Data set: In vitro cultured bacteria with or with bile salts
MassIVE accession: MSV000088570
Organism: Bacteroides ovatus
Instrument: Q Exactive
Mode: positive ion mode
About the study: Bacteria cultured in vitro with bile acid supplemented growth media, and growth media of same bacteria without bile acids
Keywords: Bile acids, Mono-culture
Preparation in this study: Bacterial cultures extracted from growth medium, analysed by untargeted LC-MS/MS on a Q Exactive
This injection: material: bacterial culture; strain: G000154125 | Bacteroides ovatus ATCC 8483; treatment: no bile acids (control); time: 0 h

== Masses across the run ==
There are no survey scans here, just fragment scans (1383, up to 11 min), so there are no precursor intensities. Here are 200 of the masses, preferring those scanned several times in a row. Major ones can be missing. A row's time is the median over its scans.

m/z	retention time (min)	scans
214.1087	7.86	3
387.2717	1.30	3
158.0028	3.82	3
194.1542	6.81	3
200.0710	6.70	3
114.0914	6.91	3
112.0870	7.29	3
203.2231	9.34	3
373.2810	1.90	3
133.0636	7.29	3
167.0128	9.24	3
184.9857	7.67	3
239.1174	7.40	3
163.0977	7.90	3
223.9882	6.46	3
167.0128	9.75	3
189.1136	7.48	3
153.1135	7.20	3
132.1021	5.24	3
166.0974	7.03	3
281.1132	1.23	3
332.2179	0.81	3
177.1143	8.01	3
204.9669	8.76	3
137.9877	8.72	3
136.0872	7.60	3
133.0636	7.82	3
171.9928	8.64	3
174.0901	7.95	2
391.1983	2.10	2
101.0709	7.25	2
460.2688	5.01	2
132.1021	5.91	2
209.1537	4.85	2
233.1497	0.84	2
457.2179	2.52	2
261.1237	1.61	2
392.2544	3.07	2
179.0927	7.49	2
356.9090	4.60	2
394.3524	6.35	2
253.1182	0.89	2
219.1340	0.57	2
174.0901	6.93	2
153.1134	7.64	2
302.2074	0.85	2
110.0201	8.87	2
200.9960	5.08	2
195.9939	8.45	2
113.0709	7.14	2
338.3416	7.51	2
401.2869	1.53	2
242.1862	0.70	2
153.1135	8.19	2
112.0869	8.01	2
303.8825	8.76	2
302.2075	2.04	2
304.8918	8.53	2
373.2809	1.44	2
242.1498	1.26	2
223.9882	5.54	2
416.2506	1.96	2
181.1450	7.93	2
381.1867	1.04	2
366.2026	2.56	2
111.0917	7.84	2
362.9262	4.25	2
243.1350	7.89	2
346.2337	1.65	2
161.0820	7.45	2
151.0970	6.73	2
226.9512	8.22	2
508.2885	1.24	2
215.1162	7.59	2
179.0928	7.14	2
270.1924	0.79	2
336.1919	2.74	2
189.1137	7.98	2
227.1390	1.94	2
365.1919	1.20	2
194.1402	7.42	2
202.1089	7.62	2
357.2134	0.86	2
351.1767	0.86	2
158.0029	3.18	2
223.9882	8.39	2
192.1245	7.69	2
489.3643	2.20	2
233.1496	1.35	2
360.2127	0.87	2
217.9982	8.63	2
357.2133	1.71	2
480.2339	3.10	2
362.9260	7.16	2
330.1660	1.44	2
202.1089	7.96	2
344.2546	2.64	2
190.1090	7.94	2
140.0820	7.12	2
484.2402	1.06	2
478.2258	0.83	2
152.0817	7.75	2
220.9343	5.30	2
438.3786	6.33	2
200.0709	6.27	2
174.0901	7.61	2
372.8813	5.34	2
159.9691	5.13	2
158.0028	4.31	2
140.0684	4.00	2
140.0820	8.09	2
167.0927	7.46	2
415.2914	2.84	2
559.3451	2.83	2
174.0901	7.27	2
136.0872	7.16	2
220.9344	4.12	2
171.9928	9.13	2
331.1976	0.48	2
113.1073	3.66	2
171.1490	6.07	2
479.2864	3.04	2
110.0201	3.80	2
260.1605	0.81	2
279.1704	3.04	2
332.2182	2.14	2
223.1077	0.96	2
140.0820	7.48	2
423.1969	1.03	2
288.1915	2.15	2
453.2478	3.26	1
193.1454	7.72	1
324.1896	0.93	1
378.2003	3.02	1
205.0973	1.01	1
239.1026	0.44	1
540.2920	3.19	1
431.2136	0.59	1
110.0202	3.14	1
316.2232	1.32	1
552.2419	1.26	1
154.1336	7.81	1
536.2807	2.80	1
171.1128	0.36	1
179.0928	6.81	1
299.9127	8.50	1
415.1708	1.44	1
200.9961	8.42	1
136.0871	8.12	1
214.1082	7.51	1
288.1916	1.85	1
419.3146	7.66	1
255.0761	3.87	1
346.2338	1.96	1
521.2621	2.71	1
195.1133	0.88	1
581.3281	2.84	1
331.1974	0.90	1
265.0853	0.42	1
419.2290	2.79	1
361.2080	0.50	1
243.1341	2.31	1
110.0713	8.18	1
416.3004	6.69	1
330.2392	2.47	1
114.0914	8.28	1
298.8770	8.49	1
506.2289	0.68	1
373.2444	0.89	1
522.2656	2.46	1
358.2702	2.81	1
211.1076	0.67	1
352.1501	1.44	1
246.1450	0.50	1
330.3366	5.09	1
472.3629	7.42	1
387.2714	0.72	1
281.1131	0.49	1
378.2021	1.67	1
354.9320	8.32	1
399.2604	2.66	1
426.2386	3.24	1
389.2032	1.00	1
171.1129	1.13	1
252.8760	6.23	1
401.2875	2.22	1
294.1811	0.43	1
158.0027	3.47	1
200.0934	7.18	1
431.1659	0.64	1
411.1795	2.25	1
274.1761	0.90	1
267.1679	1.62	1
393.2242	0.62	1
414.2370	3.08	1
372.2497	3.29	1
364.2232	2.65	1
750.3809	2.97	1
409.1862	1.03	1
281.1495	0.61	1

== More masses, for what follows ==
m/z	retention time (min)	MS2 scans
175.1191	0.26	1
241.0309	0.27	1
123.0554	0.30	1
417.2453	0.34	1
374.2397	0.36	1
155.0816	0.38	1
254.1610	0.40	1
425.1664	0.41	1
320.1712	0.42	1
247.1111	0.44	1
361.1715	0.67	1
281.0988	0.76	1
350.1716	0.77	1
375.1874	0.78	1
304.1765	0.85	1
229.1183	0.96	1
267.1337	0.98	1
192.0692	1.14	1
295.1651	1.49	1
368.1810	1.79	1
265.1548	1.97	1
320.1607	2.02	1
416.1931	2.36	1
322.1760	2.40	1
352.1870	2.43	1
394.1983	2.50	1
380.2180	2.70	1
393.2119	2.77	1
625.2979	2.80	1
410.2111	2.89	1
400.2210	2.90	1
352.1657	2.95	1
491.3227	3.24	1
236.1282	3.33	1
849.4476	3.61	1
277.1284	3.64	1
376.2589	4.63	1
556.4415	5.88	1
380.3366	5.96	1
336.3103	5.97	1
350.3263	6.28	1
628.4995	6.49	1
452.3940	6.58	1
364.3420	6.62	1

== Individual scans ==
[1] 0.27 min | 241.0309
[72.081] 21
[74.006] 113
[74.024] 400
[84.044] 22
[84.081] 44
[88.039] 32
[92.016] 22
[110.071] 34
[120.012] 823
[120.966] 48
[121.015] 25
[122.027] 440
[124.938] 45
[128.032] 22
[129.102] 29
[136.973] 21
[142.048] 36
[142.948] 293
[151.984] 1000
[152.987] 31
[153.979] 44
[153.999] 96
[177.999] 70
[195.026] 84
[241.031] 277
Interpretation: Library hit: Cystine; C6H12N2O4S2; [M+H]+; NC(CSSCC(N)C(=O)O)C(=O)O.
Peaks: 74.006: C2H4NS+ | 74.024: C2H4NO2+ | 88.039: C3H6NO2+ | 92.016: C2H6NOS+ | 120.012: C3H6NO2S+ | 122.027: C3H8NO2S+ | 136.973: C3H5O2S2+ | 151.984: C3H6NO2S2+ (loss of C3H7NO2) | 153.999: C3H8NO2S2+ (loss of C3H5NO2) | 177.999: C5H8NO2S2+ (loss of CH5NO2) | 195.026: C5H11N2O2S2+ (loss of CH2O2) | 241.031: precursor

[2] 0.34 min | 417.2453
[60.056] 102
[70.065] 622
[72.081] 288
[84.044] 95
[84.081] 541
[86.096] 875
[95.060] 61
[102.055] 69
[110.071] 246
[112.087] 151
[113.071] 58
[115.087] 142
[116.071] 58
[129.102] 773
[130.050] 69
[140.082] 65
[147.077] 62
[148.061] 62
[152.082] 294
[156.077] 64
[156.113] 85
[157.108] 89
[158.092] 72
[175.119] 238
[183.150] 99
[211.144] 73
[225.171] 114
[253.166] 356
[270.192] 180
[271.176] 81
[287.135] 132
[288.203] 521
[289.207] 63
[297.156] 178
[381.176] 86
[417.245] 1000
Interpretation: [M+H]+ of C17H32N6O6; a weak lead is Ile-Arg-Glu, CCC(C)C(N)C(=O)NC(CCCN=C(N)N)C(=O)NC(CCC(=O)O)C(=O)O or something close to it. Estimated probability 0.51. Likely class: Polypeptides.
Peaks: 70.065: C4H8N+ | 72.081: C4H10N+ | 84.044: C4H6NO+ | 84.081: C5H10N+ | 86.096: C5H12N+ | 95.060: C5H7N2+ | 102.055: C4H8NO2+ | 110.071: C5H8N3+ | 112.087: C5H10N3+ | 113.071: C5H9N2O+ | 115.087: C5H11N2O+ | 116.071: C5H10NO2+ | 129.102: C6H13N2O+ | 130.050: C5H8NO3+ | 140.082: C6H10N3O+ | 147.077: C5H11N2O3+ | 148.061: C5H10NO4+ | 152.082: C7H10N3O+ | 156.077: C6H10N3O2+ | 156.113: C7H14N3O+ | 157.108: C6H13N4O+ | 158.092: C6H12N3O2+ | 175.119: C6H15N4O2+ | 183.150: C10H19N2O+ | 211.144: C11H19N2O2+ | 225.171: C11H21N4O+ | 253.166: C12H21N4O2+ | 270.192: C12H24N5O2+ | 271.176: C12H23N4O3+ | 287.135: C11H19N4O5+ | 288.203: C12H26N5O3+ | 297.156: C13H21N4O4+ | 417.245: precursor

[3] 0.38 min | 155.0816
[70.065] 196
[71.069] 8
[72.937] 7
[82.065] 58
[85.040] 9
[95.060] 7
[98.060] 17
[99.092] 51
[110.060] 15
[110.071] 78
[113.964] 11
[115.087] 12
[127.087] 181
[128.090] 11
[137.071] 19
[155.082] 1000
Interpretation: [M+H]+ of C7H10N2O2; probably Cyclo-prolylglycine, O=C1NCC(=O)N2CCCC12 or a near isomer. Estimated probability 0.86.
Peaks: 70.065: C4H8N+ (loss of C3H3NO2) | 82.065: C5H8N+ (loss of C2H3NO2) | 85.040: C3H5N2O+ (loss of C4H6O) | 98.060: C5H8NO+ (loss of C2H3NO) | 99.092: C5H11N2+ (loss of C2O2) | 110.060: C6H8NO+ (loss of CH3NO) | 127.087: C6H11N2O+ (loss of CO) | 137.071: C7H9N2O+ (loss of H2O) | 155.082: precursor

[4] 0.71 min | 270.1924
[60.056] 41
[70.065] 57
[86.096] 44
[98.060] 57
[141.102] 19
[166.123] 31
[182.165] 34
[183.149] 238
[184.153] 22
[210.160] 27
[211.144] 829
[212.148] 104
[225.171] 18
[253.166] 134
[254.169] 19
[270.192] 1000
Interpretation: [M+H]+ of C12H23N5O2; a weak lead is cyclo(L-Leu-Arg), CC(C)CC1NC(=O)C(CCCNC(=N)N)NC1=O or something close to it. Estimated probability 0.51.
Peaks: 70.065: C4H8N+ | 86.096: C5H12N+ | 98.060: C5H8NO+ | 182.165: C10H20N3+ (loss of C2H4N2O2) | 183.149: C10H19N2O+ (loss of C2H5N3O) | 211.144: C11H19N2O2+ (loss of CH5N3) | 253.166: C12H21N4O2+ (loss of NH3) | 270.192: precursor
Ranked candidates for C12H23N5O2 [M+H]+: 36% cyclo(L-Leu-Arg), CC(C)CC1NC(=O)C(CCCNC(=N)N)NC1=O | 8% CCC(C)C1NC(=O)C(CCCNC(=N)N)NC1=O (in silico) | 56% something else

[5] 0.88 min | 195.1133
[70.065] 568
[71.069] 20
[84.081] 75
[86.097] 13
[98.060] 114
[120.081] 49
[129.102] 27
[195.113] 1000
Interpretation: [M+H]+ of C10H14N2O2; a weak lead is O=C1C2CCCN2C(=O)C2CCCN12 or something close to it. Estimated probability 0.63.
Peaks: 70.065: C4H8N+ | 84.081: C5H10N+ | 98.060: C5H8NO+ (loss of C5H7NO) | 120.081: C8H10N+ (loss of C2H5NO2) | 129.102: C6H13N2O+ (loss of C4H2O) | 195.113: precursor

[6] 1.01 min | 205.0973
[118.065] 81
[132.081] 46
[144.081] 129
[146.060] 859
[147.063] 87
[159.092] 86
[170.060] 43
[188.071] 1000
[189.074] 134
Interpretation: [M+H]+ of Tryptophan (C11H12N2O2); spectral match. NC(Cc1c[nH]c2ccccc12)C(=O)O Could also be O=C(O)CNCc1c[nH]c2ccccc12.
Peaks: 118.065: C8H8N+ (loss of C3H5NO2) | 132.081: C9H10N+ (loss of C2H3NO2) | 144.081: C10H10N+ (loss of CH3NO2) | 146.060: C9H8NO+ (loss of C2H5NO) | 159.092: C10H11N2+ (loss of CH2O2) | 170.060: C11H8NO+ (loss of H2O + NH3) | 188.071: C11H10NO2+ (loss of NH3)

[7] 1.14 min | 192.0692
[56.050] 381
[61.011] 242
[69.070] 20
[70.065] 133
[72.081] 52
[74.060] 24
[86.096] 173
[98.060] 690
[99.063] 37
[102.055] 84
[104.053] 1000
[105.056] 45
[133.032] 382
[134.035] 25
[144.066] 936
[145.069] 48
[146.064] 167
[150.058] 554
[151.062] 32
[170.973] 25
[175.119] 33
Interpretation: Neutral formula C7H13NO3S ([M+H]+); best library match N-acetyl-dl-methionine, SMILES CSCCC(NC(C)=O)C(=O)O. The spectrum does not separate it from CCCC(=O)NC(CS)C(=O)O.
Peaks: 56.050: C3H6N+ | 61.011: C2H5S+ | 98.060: C5H8NO+ (loss of C2H6O2S) | 102.055: C4H8NO2+ (loss of C3H6OS) | 104.053: C4H10NS+ (loss of C3H4O3) | 133.032: C5H9O2S+ (loss of C2H5NO) | 144.066: C6H10NO3+ (loss of CH4S) | 146.064: C6H12NOS+ (loss of CH2O2) | 150.058: C5H12NO2S+ (loss of C2H2O)

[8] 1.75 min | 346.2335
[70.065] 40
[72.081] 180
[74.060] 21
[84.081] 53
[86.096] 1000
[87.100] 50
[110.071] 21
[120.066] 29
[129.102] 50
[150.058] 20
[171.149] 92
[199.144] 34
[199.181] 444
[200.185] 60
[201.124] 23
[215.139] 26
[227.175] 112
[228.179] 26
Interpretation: [M+H]+ of C16H31N3O5; a weak lead is Leu-Leu-Thr, CC(C)CC(N)C(=O)NC(CC(C)C)C(=O)NC(C(=O)O)C(C)O or something close to it. Estimated probability 0.51. Likely class: Polypeptides.
Peaks: 70.065: C4H8N+ | 72.081: C4H10N+ | 84.081: C5H10N+ | 86.096: C5H12N+ | 129.102: C6H13N2O+ | 171.149: C9H19N2O+ | 199.181: C11H23N2O+ | 227.175: C12H23N2O2+

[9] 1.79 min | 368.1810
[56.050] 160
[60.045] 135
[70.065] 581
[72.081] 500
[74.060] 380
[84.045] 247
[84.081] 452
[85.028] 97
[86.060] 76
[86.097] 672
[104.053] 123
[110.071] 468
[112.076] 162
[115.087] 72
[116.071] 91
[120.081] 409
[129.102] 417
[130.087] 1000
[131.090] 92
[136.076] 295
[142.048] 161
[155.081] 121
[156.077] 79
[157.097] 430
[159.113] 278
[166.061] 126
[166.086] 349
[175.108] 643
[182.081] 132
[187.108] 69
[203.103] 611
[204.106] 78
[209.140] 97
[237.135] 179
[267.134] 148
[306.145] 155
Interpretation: [M+H]+ of C17H25N3O6; a weak lead is Thr-Thr-Phe, CC(O)C(N)C(=O)NC(C(=O)NC(Cc1ccccc1)C(=O)O)C(C)O or something close to it. Estimated probability 0.67.
Peaks: 56.050: C3H6N+ | 60.045: C2H6NO+ | 70.065: C4H8N+ | 72.081: C4H10N+ | 74.060: C3H8NO+ | 84.045: C4H6NO+ | 84.081: C5H10N+ | 85.028: C4H5O2+ | 86.060: C4H8NO+ | 86.097: C5H12N+ | 110.071: C5H8N3+ | 112.076: C6H10NO+ | 115.087: C5H11N2O+ | 116.071: C5H10NO2+ | 120.081: C8H10N+ | 129.102: C6H13N2O+ | 130.087: C6H12NO2+ | 136.076: C8H10NO+ | 155.081: C7H11N2O2+ | 156.077: C6H10N3O2+ | 157.097: C7H13N2O2+ | 159.113: C7H15N2O2+ | 166.061: C7H8N3O2+ | 166.086: C9H12NO2+ | 175.108: C7H15N2O3+ | 182.081: C9H12NO3+ | 187.108: C8H15N2O3+ | 203.103: C8H15N2O4+ | 267.134: C13H19N2O4+ | 306.145: C15H20N3O4+ (loss of C2H6O2)

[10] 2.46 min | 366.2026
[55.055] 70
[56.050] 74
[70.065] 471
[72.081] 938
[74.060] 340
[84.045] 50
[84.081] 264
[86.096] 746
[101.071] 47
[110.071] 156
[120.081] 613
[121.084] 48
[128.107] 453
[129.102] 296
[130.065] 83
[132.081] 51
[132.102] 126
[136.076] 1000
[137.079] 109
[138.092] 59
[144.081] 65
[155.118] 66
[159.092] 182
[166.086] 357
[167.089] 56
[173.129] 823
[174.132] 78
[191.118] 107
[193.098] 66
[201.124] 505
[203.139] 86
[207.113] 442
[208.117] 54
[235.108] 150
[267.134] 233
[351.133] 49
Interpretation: [M+H]+ of C18H27N3O5; a weak lead is Ser-Ile-Phe, CCC(C)C(NC(=O)C(N)CO)C(=O)NC(Cc1ccccc1)C(=O)O or something close to it. Estimated probability 0.51.
Peaks: 55.055: C4H7+ | 56.050: C3H6N+ | 70.065: C4H8N+ | 72.081: C4H10N+ | 74.060: C3H8NO+ | 84.045: C4H6NO+ | 84.081: C5H10N+ | 86.096: C5H12N+ | 101.071: C4H9N2O+ | 110.071: C5H8N3+ | 120.081: C8H10N+ | 128.107: C7H14NO+ | 129.102: C6H13N2O+ | 130.065: C9H8N+ | 132.081: C9H10N+ | 132.102: C6H14NO2+ | 136.076: C8H10NO+ | 138.092: C8H12NO+ | 144.081: C10H10N+ | 155.118: C8H15N2O+ | 159.092: C10H11N2+ | 166.086: C9H12NO2+ | 173.129: C8H17N2O2+ | 191.118: C11H15N2O+ | 193.098: C10H13N2O2+ | 201.124: C9H17N2O3+ | 203.139: C9H19N2O3+ | 207.113: C11H15N2O2+ | 235.108: C12H15N2O3+ | 267.134: C13H19N2O4+ (loss of C5H9NO)

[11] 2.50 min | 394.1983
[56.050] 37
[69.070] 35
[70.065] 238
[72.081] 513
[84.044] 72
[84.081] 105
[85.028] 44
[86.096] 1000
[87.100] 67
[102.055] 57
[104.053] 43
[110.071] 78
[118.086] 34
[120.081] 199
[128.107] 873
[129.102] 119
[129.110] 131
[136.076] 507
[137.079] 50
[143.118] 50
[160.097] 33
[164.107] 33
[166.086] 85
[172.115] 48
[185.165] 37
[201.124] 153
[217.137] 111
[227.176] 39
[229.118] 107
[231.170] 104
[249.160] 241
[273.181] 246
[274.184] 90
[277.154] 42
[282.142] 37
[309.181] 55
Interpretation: [M+H]+ of C19H27N3O6; a weak lead is Glu-Val-Phe, CC(C)C(NC(=O)C(N)CCC(=O)O)C(=O)NC(Cc1ccccc1)C(=O)O or something close to it. Estimated probability 0.51.
Peaks: 70.065: C4H8N+ | 72.081: C4H10N+ | 84.044: C4H6NO+ | 84.081: C5H10N+ | 85.028: C4H5O2+ | 86.096: C5H12N+ | 102.055: C4H8NO2+ | 110.071: C5H8N3+ | 120.081: C8H10N+ | 128.107: C7H14NO+ | 129.102: C6H13N2O+ | 136.076: C8H10NO+ | 143.118: C7H15N2O+ | 166.086: C9H12NO2+ | 201.124: C9H17N2O3+ | 229.118: C10H17N2O4+ | 231.170: C11H23N2O3+ | 249.160: C14H21N2O2+ | 273.181: C13H25N2O4+ | 277.154: C15H21N2O3+ | 309.181: C16H25N2O4+ (loss of C3H3NO2)

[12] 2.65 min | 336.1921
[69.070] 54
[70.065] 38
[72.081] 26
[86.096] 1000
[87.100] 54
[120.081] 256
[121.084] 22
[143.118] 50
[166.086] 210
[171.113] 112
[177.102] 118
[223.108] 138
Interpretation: [M+H]+ of C17H25N3O4; a weak lead is Ile-Gly-Phe, CCC(C)C(N)C(=O)NCC(=O)NC(Cc1ccccc1)C(=O)O or something close to it. Estimated probability 0.61.
Peaks: 69.070: C5H9+ | 86.096: C5H12N+ | 120.081: C8H10N+ | 143.118: C7H15N2O+ | 166.086: C9H12NO2+ | 171.113: C8H15N2O2+ | 177.102: C10H13N2O+ | 223.108: C11H15N2O3+

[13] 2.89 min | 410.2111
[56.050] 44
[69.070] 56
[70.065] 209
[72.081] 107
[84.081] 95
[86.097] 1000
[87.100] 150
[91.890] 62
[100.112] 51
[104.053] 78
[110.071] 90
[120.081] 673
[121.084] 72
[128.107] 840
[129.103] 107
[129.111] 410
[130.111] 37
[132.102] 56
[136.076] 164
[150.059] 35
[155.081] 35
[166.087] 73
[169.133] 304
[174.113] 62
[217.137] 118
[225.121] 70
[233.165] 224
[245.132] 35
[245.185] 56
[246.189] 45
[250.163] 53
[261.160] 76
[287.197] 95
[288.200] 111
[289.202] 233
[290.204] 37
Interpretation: [M+H]+ of C20H31N3O4S; a weak lead is Leu-Met-Phe, CSCCC(NC(=O)C(N)CC(C)C)C(=O)NC(Cc1ccccc1)C(=O)O or something close to it. Estimated probability 0.52.
Peaks: 56.050: C3H6N+ | 69.070: C5H9+ | 70.065: C4H8N+ | 72.081: C4H10N+ | 84.081: C5H10N+ | 86.097: C5H12N+ | 100.112: C6H14N+ | 104.053: C4H10NS+ | 110.071: C5H8N3+ | 120.081: C8H10N+ | 128.107: C7H14NO+ | 129.103: C6H13N2O+ | 132.102: C6H14NO2+ | 136.076: C8H10NO+ | 166.087: C9H12NO2+ | 169.133: C9H17N2O+ | 174.113: C8H16NO3+ | 217.137: C10H21N2OS+ | 233.165: C14H21N2O+ | 245.185: C12H25N2O3+ | 246.189: C13H28NOS+ | 250.163: C15H24NS+ | 261.160: C15H21N2O2+ | 287.197: C14H27N2O4+

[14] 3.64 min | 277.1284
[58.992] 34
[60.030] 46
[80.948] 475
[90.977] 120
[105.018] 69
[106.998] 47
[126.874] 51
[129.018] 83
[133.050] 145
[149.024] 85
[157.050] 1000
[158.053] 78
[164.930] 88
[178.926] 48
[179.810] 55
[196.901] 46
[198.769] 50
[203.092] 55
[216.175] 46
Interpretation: [M+H]+ of C12H20O7, probably Triethyl citrate, CCOC(=O)CC(O)(CC(=O)OCC)C(=O)OCC. Estimated probability 0.83.
Peaks: 105.018: C3H5O4+ | 106.998: C2H3O5+ | 129.018: C5H5O4+ | 133.050: C5H9O4+ | 149.024: C8H5O3+ | 157.050: C7H9O4+ | 203.092: C9H15O5+ (loss of C3H6O2)
Ranked candidates for C12H20O7 [M+H]+: 83% Triethyl citrate, CCOC(=O)CC(O)(CC(=O)OCC)C(=O)OCC | 17% something else

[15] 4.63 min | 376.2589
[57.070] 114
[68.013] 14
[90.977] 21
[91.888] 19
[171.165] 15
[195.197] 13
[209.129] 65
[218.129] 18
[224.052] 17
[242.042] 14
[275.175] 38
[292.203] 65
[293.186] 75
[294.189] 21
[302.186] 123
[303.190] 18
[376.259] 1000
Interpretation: [M+H]+ of C21H33N3O3, probably CC(C)(C)C(=O)Nc1cc(NC(=O)C(C)(C)C)cc(NC(=O)C(C)(C)C)c1. Estimated probability 0.74.
Peaks: 57.070: C4H9+ from *C(C)(C)C | 68.013: C3H2NO+ | 209.129: C11H17N2O2+ | 218.129: C12H16N3O+ | 275.175: C16H23N2O2+ from *c1cc(NC(=O)C(C)(C)C)cc(NC(=O)C(C)(C)C)c1 | 292.203: C16H26N3O2+ from *Nc1cc(NC(=O)C(C)(C)C)cc(NC(=O)C(C)(C)C)c1 | 293.186: C16H25N2O3+ (loss of C5H9N) | 302.186: C17H24N3O2+ (loss of C4H10O) | 376.259: precursor
Ranked candidates for C21H33N3O3 [M+H]+: 74% CC(C)(C)C(=O)Nc1cc(NC(=O)C(C)(C)C)cc(NC(=O)C(C)(C)C)c1 | 26% something else

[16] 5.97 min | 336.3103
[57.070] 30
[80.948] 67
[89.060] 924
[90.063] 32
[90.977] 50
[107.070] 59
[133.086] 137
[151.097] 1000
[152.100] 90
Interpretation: [M+NH4]+ of C18H38O4; probably Triethylene Glycol Monododecyl Ether, CCCCCCCCCCCCOCCOCCOCCO or a near isomer. Estimated probability 0.78.
Peaks: 107.070: C4H11O3+ | 151.097: C6H15O4+

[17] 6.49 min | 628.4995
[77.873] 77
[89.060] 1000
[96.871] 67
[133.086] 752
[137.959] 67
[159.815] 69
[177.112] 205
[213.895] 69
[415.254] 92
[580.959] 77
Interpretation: [M+NH4]+ of C32H66O10; a weak lead is CCCCCCCCCCCCCCOCCOCCOCCOCCOCCOCCOCCOCCOCCO or something close to it. Estimated probability 0.65.
Peaks: 89.060: C4H9O2+ | 133.086: C6H13O3+ | 177.112: C8H17O4+ | 415.254: C18H39O10+

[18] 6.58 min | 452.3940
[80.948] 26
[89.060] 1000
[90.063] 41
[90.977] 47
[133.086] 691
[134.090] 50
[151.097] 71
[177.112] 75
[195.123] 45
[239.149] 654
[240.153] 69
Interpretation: [M+NH4]+ of C24H50O6; probably CCCCCCCCCCCCCCOCCOCCOCCOCCOCCO or a near isomer. Estimated probability 0.73.
Peaks: 151.097: C6H15O4+ | 195.123: C8H19O5+ | 239.149: C10H23O6+

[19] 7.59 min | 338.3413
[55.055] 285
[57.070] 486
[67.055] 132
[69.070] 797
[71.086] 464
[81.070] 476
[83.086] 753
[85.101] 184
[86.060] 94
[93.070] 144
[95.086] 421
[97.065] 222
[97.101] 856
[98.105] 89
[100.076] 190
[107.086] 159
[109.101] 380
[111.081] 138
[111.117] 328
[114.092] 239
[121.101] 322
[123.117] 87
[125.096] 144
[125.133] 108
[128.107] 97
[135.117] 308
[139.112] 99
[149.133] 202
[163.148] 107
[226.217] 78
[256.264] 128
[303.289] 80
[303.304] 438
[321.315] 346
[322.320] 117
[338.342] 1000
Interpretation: C22H43NO, seen as [M+H]+: FA 22:1 amide. The chain is known only by its carbons and double bonds.
Peaks: 55.055: C4H7+ | 57.070: C4H9+ | 67.055: C5H7+ | 69.070: C5H9+ | 71.086: C5H11+ | 81.070: C6H9+ | 83.086: C6H11+ | 85.101: C6H13+ | 86.060: C4H8NO+ | 93.070: C7H9+ | 95.086: C7H11+ | 97.065: C6H9O+ | 97.101: C7H13+ | 100.076: C5H10NO+ | 107.086: C8H11+ | 109.101: C8H13+ | 111.081: C7H11O+ | 111.117: C8H15+ | 114.092: C6H12NO+ | 121.101: C9H13+ | 123.117: C9H15+ | 125.096: C8H13O+ | 125.133: C9H17+ | 128.107: C7H14NO+ | 135.117: C10H15+ | 139.112: C9H15O+ | 149.133: C11H17+ | 163.148: C12H19+ | 226.217: C14H28NO+ | 303.304: C22H39+ (loss of H2O + NH3) | 321.315: C22H41O+ (loss of NH3) | 338.342: precursor

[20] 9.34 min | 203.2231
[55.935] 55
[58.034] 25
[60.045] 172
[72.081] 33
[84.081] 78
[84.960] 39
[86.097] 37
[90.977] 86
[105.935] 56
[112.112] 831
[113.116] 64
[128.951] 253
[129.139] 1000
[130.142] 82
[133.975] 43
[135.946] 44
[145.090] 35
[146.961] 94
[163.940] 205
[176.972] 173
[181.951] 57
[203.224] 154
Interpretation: [M+H]+ of C10H26N4, probably Spermine, NCCCNCCCCNCCCN. Much of the strong signal is not assigned to this ion.

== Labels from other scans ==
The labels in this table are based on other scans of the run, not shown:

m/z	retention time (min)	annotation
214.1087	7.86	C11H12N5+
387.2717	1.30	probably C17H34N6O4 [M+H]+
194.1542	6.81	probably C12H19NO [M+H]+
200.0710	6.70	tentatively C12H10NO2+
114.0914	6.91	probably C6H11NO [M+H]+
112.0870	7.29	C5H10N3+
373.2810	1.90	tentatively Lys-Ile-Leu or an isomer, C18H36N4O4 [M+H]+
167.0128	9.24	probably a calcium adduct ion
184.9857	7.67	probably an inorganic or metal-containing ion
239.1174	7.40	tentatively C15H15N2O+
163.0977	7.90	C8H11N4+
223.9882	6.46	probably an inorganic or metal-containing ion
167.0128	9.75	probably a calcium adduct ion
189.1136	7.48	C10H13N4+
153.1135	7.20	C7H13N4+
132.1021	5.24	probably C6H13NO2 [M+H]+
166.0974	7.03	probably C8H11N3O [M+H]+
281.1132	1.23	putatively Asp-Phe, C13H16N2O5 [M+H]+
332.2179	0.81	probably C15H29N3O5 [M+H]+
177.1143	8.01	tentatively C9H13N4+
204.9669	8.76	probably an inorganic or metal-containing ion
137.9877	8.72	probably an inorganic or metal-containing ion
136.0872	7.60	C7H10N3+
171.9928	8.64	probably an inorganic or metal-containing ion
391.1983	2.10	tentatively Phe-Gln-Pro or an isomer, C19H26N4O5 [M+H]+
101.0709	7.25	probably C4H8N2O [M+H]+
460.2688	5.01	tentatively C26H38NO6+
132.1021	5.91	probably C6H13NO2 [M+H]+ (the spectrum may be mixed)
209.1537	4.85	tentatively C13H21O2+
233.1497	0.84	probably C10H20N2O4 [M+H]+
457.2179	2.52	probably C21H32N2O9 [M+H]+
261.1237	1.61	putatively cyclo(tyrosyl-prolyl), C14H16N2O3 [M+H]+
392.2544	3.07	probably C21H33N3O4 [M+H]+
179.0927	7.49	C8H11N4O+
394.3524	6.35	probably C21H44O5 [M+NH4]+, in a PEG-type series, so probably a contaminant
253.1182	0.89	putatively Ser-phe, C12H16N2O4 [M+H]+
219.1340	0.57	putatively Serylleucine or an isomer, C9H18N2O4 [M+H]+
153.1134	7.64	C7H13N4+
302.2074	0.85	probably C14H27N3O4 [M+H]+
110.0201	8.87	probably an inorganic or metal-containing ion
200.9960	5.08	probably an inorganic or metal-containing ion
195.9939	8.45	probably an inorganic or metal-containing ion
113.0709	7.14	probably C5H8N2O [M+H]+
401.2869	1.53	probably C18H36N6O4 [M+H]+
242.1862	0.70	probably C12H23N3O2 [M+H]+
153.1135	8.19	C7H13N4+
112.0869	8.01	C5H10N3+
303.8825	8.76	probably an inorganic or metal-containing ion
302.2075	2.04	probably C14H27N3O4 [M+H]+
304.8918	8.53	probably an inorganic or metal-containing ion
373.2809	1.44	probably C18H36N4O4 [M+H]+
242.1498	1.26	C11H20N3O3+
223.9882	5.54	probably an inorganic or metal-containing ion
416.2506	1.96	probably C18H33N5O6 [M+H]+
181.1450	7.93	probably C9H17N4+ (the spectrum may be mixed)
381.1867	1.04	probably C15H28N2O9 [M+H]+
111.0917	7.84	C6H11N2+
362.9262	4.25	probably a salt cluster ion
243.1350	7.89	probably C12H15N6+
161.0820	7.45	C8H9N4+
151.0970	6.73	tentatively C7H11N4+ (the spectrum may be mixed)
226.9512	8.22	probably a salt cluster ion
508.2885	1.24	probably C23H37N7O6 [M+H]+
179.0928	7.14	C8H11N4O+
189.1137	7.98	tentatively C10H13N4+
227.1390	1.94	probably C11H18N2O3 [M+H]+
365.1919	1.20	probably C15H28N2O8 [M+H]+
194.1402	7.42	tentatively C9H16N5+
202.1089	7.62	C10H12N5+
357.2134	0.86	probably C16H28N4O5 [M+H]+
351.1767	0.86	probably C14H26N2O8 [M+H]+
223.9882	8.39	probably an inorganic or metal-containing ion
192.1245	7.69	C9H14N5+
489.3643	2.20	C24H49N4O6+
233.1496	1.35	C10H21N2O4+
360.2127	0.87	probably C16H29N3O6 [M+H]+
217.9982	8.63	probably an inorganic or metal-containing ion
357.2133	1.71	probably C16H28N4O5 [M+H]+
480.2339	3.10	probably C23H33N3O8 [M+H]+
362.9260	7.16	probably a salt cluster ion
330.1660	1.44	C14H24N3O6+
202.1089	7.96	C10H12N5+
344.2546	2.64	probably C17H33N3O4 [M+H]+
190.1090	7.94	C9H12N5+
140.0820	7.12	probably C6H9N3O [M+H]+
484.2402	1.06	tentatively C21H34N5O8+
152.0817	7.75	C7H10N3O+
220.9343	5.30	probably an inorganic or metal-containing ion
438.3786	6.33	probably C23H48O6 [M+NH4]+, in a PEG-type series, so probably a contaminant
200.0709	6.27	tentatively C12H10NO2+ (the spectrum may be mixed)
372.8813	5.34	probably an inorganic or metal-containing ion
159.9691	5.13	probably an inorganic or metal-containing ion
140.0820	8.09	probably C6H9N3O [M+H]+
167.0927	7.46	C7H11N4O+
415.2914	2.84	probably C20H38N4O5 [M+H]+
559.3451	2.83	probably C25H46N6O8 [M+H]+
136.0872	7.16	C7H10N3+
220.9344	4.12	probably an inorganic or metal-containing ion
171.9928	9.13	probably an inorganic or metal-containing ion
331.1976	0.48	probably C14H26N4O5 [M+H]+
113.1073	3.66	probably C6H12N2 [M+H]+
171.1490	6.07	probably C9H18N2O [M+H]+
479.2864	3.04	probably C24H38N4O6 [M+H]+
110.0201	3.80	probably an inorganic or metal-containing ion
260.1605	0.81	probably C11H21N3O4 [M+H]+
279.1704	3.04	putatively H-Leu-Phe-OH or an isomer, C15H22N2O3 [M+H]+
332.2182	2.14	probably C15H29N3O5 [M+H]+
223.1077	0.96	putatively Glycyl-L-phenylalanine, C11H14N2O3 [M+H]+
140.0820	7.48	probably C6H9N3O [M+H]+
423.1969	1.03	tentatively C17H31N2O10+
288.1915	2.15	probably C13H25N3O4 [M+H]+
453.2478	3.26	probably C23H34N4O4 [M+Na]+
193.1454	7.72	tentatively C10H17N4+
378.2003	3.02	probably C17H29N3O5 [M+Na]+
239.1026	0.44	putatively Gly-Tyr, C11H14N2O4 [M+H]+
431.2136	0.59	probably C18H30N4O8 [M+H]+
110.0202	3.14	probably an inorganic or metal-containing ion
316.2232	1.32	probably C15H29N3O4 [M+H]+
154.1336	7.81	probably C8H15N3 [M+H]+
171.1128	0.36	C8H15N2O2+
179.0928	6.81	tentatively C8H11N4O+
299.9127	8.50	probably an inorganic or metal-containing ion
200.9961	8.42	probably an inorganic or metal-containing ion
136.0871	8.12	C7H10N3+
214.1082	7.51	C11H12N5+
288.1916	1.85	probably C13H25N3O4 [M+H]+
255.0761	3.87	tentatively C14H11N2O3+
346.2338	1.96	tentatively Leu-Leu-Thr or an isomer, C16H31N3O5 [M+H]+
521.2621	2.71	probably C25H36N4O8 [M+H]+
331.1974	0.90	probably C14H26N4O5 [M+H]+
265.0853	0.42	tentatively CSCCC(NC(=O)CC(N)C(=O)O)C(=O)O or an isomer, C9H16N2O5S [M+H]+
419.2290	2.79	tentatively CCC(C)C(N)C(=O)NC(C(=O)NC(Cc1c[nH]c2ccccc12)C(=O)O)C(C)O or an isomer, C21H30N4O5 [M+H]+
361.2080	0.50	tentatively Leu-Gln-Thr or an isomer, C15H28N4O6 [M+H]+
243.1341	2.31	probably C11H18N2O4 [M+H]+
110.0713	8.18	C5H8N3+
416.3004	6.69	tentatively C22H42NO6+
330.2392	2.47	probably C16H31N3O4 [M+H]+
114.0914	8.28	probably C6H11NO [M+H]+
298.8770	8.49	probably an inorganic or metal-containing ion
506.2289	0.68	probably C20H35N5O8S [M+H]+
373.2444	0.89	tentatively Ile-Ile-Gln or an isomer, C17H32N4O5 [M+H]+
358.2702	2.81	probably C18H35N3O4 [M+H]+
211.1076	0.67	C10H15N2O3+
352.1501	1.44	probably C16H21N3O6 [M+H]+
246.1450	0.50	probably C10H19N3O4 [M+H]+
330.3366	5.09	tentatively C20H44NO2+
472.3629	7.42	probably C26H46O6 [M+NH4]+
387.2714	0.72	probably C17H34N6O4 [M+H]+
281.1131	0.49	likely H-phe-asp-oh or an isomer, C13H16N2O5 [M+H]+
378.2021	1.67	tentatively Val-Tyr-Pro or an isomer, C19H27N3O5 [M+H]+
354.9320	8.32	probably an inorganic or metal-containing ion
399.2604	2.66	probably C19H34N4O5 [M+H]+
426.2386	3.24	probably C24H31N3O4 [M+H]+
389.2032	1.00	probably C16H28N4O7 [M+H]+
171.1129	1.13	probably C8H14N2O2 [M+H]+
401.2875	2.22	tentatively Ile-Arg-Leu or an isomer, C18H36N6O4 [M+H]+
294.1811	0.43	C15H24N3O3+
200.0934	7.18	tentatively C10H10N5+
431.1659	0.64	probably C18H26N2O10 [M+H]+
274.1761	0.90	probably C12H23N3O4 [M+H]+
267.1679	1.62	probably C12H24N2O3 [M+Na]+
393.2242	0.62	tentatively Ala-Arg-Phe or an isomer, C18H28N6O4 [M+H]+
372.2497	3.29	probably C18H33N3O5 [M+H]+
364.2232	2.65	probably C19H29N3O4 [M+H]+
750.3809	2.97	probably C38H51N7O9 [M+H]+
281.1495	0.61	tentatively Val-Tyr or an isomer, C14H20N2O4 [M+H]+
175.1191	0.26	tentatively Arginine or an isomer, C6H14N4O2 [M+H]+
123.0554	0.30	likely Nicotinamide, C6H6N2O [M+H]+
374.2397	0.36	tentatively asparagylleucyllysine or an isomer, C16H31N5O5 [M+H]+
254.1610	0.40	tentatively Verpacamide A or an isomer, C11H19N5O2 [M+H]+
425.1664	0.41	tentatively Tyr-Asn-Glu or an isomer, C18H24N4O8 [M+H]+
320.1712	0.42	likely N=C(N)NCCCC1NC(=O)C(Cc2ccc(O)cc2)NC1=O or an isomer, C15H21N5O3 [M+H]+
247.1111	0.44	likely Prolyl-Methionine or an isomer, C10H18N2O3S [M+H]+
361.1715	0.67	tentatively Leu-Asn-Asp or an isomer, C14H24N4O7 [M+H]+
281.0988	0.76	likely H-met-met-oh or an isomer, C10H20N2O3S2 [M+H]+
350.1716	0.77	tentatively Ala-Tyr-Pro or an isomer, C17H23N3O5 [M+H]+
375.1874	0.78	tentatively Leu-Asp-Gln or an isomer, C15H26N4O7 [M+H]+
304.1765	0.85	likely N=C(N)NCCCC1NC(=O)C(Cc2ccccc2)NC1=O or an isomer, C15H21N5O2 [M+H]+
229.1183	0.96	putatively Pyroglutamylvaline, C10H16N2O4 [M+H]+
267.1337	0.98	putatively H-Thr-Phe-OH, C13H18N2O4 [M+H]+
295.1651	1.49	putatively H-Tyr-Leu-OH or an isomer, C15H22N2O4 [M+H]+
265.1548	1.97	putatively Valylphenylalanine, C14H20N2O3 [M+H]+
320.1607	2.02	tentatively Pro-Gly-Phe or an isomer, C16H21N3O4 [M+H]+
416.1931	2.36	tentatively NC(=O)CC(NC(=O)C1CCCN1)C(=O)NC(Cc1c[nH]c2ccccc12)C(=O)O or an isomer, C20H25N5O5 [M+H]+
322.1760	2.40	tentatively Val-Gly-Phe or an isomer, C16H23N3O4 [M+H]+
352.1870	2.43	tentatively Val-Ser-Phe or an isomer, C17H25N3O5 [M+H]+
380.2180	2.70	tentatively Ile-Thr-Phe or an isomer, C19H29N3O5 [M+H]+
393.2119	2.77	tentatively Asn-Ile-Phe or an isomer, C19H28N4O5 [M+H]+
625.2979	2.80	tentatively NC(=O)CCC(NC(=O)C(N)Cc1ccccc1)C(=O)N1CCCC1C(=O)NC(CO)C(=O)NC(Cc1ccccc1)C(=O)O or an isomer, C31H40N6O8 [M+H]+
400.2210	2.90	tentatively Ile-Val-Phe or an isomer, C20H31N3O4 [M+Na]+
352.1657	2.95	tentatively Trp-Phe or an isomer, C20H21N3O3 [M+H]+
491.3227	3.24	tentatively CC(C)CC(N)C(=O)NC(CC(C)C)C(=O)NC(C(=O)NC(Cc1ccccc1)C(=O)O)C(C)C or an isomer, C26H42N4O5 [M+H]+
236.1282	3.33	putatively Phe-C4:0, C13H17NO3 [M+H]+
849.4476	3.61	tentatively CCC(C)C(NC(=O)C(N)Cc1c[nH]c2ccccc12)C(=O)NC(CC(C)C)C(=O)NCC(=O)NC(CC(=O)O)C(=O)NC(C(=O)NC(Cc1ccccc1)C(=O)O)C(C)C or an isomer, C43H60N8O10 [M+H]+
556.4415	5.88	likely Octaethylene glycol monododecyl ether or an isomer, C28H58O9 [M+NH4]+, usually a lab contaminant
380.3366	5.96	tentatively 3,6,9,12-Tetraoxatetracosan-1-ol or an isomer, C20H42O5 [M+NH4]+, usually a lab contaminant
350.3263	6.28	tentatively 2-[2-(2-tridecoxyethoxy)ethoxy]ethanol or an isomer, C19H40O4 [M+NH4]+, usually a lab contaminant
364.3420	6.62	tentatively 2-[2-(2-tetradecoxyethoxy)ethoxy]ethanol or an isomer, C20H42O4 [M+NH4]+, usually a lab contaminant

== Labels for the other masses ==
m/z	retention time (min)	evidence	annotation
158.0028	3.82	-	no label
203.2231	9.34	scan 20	likely Spermine, C10H26N4 [M+H]+ (the spectrum may be mixed)
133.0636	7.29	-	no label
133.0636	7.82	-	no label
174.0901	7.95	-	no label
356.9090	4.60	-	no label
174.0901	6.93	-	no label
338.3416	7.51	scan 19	putatively FA 22:1 amide, C22H43NO [M+H]+, usually a lab contaminant
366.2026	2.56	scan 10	tentatively Ser-Ile-Phe or an isomer, C18H27N3O5 [M+H]+
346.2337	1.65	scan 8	tentatively Leu-Leu-Thr or an isomer, C16H31N3O5 [M+H]+
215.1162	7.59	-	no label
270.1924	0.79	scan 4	tentatively cyclo(L-Leu-Arg) or an isomer, C12H23N5O2 [M+H]+
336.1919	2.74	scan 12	tentatively Ile-Gly-Phe or an isomer, C17H25N3O4 [M+H]+
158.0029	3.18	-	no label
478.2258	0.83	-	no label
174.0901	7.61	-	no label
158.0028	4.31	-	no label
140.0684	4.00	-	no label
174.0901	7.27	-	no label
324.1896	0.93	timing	probably [M+Na]+ of the molecule that gives 302.2074 (C14H27N3O4)
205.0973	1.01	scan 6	putatively Tryptophan or an isomer, C11H12N2O2 [M+H]+
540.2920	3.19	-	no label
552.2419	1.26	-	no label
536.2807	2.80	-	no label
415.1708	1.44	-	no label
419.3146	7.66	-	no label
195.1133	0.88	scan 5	tentatively O=C1C2CCCN2C(=O)C2CCCN12 or an isomer, C10H14N2O2 [M+H]+
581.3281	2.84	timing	probably [M+Na]+ of the molecule that gives 559.3451 (C25H46N6O8)
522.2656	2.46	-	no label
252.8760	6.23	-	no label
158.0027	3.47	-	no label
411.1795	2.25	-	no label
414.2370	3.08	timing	probably [M+Na]+ of the molecule that gives 392.2544 (C21H33N3O4)
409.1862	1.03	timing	probably [2M+H]+ of the molecule that gives 205.0973 (putatively Tryptophan or an isomer)
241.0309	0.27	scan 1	putatively Cystine, C6H12N2O4S2 [M+H]+
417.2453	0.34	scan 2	tentatively Ile-Arg-Glu or an isomer, C17H32N6O6 [M+H]+
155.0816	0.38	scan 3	likely Cyclo-prolylglycine or an isomer, C7H10N2O2 [M+H]+
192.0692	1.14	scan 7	putatively N-acetyl-dl-methionine or an isomer, C7H13NO3S [M+H]+
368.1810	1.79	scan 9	tentatively Thr-Thr-Phe or an isomer, C17H25N3O6 [M+H]+
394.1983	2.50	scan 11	tentatively Glu-Val-Phe or an isomer, C19H27N3O6 [M+H]+
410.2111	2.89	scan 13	tentatively Leu-Met-Phe or an isomer, C20H31N3O4S [M+H]+
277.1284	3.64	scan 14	likely Triethyl citrate, C12H20O7 [M+H]+, usually a lab contaminant
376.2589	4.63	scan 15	likely CC(C)(C)C(=O)Nc1cc(NC(=O)C(C)(C)C)cc(NC(=O)C(C)(C)C)c1, C21H33N3O3 [M+H]+, usually a lab contaminant
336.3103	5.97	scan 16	likely Triethylene Glycol Monododecyl Ether or an isomer, C18H38O4 [M+NH4]+, usually a lab contaminant
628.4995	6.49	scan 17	tentatively CCCCCCCCCCCCCCOCCOCCOCCOCCOCCOCCOCCOCCOCCO or an isomer, C32H66O10 [M+NH4]+, usually a lab contaminant
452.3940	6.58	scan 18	likely CCCCCCCCCCCCCCOCCOCCOCCOCCOCCO or an isomer, C24H50O6 [M+NH4]+, usually a lab contaminant

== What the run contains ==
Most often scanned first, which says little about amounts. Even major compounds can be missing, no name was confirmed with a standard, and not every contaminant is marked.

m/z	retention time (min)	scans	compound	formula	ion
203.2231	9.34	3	likely Spermine (the spectrum may be mixed)	C10H26N4	[M+H]+
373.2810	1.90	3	tentatively Lys-Ile-Leu or an isomer	C18H36N4O4	[M+H]+
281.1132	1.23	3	putatively Asp-Phe	C13H16N2O5	[M+H]+
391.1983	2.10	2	tentatively Phe-Gln-Pro or an isomer	C19H26N4O5	[M+H]+
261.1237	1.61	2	putatively cyclo(tyrosyl-prolyl)	C14H16N2O3	[M+H]+
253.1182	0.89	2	putatively Ser-phe	C12H16N2O4	[M+H]+
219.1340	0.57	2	putatively Serylleucine or an isomer	C9H18N2O4	[M+H]+
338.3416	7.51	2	putatively FA 22:1 amide, usually a lab contaminant	C22H43NO	[M+H]+
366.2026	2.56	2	tentatively Ser-Ile-Phe or an isomer	C18H27N3O5	[M+H]+
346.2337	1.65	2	tentatively Leu-Leu-Thr or an isomer	C16H31N3O5	[M+H]+
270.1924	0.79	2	tentatively cyclo(L-Leu-Arg) or an isomer	C12H23N5O2	[M+H]+
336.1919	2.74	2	tentatively Ile-Gly-Phe or an isomer	C17H25N3O4	[M+H]+
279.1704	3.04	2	putatively H-Leu-Phe-OH or an isomer	C15H22N2O3	[M+H]+
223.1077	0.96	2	putatively Glycyl-L-phenylalanine	C11H14N2O3	[M+H]+
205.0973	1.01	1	putatively Tryptophan or an isomer	C11H12N2O2	[M+H]+
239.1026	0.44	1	putatively Gly-Tyr	C11H14N2O4	[M+H]+
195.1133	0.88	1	tentatively O=C1C2CCCN2C(=O)C2CCCN12 or an isomer	C10H14N2O2	[M+H]+
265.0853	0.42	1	tentatively CSCCC(NC(=O)CC(N)C(=O)O)C(=O)O or an isomer	C9H16N2O5S	[M+H]+
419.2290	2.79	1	tentatively CCC(C)C(N)C(=O)NC(C(=O)NC(Cc1c[nH]c2ccccc12)C(=O)O)C(C)O or an isomer	C21H30N4O5	[M+H]+
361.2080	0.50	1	tentatively Leu-Gln-Thr or an isomer	C15H28N4O6	[M+H]+
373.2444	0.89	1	tentatively Ile-Ile-Gln or an isomer	C17H32N4O5	[M+H]+
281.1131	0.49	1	likely H-phe-asp-oh or an isomer	C13H16N2O5	[M+H]+
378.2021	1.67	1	tentatively Val-Tyr-Pro or an isomer	C19H27N3O5	[M+H]+
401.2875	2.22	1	tentatively Ile-Arg-Leu or an isomer	C18H36N6O4	[M+H]+
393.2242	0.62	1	tentatively Ala-Arg-Phe or an isomer	C18H28N6O4	[M+H]+
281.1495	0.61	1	tentatively Val-Tyr or an isomer	C14H20N2O4	[M+H]+
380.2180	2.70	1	tentatively Ile-Thr-Phe or an isomer	C19H29N3O5	[M+H]+
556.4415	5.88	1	likely Octaethylene glycol monododecyl ether or an isomer, usually a lab contaminant	C28H58O9	[M+NH4]+
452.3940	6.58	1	likely CCCCCCCCCCCCCCOCCOCCOCCOCCOCCO or an isomer, usually a lab contaminant	C24H50O6	[M+NH4]+
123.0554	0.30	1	likely Nicotinamide	C6H6N2O	[M+H]+
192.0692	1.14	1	putatively N-acetyl-dl-methionine or an isomer	C7H13NO3S	[M+H]+
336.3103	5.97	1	likely Triethylene Glycol Monododecyl Ether or an isomer, usually a lab contaminant	C18H38O4	[M+NH4]+
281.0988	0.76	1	likely H-met-met-oh or an isomer	C10H20N2O3S2	[M+H]+
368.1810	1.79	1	tentatively Thr-Thr-Phe or an isomer	C17H25N3O6	[M+H]+
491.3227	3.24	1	tentatively CC(C)CC(N)C(=O)NC(CC(C)C)C(=O)NC(C(=O)NC(Cc1ccccc1)C(=O)O)C(C)C or an isomer	C26H42N4O5	[M+H]+
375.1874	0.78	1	tentatively Leu-Asp-Gln or an isomer	C15H26N4O7	[M+H]+
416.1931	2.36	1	tentatively NC(=O)CC(NC(=O)C1CCCN1)C(=O)NC(Cc1c[nH]c2ccccc12)C(=O)O or an isomer	C20H25N5O5	[M+H]+
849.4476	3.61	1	tentatively CCC(C)C(NC(=O)C(N)Cc1c[nH]c2ccccc12)C(=O)NC(CC(C)C)C(=O)NCC(=O)NC(CC(=O)O)C(=O)NC(C(=O)NC(Cc1ccccc1)C(=O)O)C(C)C or an isomer	C43H60N8O10	[M+H]+
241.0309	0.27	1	putatively Cystine	C6H12N2O4S2	[M+H]+
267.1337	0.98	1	putatively H-Thr-Phe-OH	C13H18N2O4	[M+H]+
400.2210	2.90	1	tentatively Ile-Val-Phe or an isomer	C20H31N3O4	[M+Na]+
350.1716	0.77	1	tentatively Ala-Tyr-Pro or an isomer	C17H23N3O5	[M+H]+
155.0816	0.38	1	likely Cyclo-prolylglycine or an isomer	C7H10N2O2	[M+H]+
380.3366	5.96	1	tentatively 3,6,9,12-Tetraoxatetracosan-1-ol or an isomer, usually a lab contaminant	C20H42O5	[M+NH4]+
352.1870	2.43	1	tentatively Val-Ser-Phe or an isomer	C17H25N3O5	[M+H]+
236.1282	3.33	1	putatively Phe-C4:0	C13H17NO3	[M+H]+
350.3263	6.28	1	tentatively 2-[2-(2-tridecoxyethoxy)ethoxy]ethanol or an isomer, usually a lab contaminant	C19H40O4	[M+NH4]+
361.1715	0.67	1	tentatively Leu-Asn-Asp or an isomer	C14H24N4O7	[M+H]+
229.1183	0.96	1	putatively Pyroglutamylvaline	C10H16N2O4	[M+H]+
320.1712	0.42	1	likely N=C(N)NCCCC1NC(=O)C(Cc2ccc(O)cc2)NC1=O or an isomer	C15H21N5O3	[M+H]+
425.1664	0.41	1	tentatively Tyr-Asn-Glu or an isomer	C18H24N4O8	[M+H]+
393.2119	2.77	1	tentatively Asn-Ile-Phe or an isomer	C19H28N4O5	[M+H]+
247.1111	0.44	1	likely Prolyl-Methionine or an isomer	C10H18N2O3S	[M+H]+
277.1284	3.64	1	likely Triethyl citrate, usually a lab contaminant	C12H20O7	[M+H]+
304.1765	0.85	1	likely N=C(N)NCCCC1NC(=O)C(Cc2ccccc2)NC1=O or an isomer	C15H21N5O2	[M+H]+
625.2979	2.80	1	tentatively NC(=O)CCC(NC(=O)C(N)Cc1ccccc1)C(=O)N1CCCC1C(=O)NC(CO)C(=O)NC(Cc1ccccc1)C(=O)O or an isomer	C31H40N6O8	[M+H]+
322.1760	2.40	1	tentatively Val-Gly-Phe or an isomer	C16H23N3O4	[M+H]+
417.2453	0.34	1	tentatively Ile-Arg-Glu or an isomer	C17H32N6O6	[M+H]+
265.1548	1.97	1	putatively Valylphenylalanine	C14H20N2O3	[M+H]+
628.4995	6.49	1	tentatively CCCCCCCCCCCCCCOCCOCCOCCOCCOCCOCCOCCOCCOCCO or an isomer, usually a lab contaminant	C32H66O10	[M+NH4]+
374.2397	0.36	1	tentatively asparagylleucyllysine or an isomer	C16H31N5O5	[M+H]+
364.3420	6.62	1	tentatively 2-[2-(2-tetradecoxyethoxy)ethoxy]ethanol or an isomer, usually a lab contaminant	C20H42O4	[M+NH4]+
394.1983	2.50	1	tentatively Glu-Val-Phe or an isomer	C19H27N3O6	[M+H]+
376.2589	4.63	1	likely CC(C)(C)C(=O)Nc1cc(NC(=O)C(C)(C)C)cc(NC(=O)C(C)(C)C)c1, usually a lab contaminant	C21H33N3O3	[M+H]+
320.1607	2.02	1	tentatively Pro-Gly-Phe or an isomer	C16H21N3O4	[M+H]+
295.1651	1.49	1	putatively H-Tyr-Leu-OH or an isomer	C15H22N2O4	[M+H]+
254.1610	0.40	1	tentatively Verpacamide A or an isomer	C11H19N5O2	[M+H]+
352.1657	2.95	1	tentatively Trp-Phe or an isomer	C20H21N3O3	[M+H]+
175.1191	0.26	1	tentatively Arginine or an isomer	C6H14N4O2	[M+H]+
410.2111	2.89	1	tentatively Leu-Met-Phe or an isomer	C20H31N3O4S	[M+H]+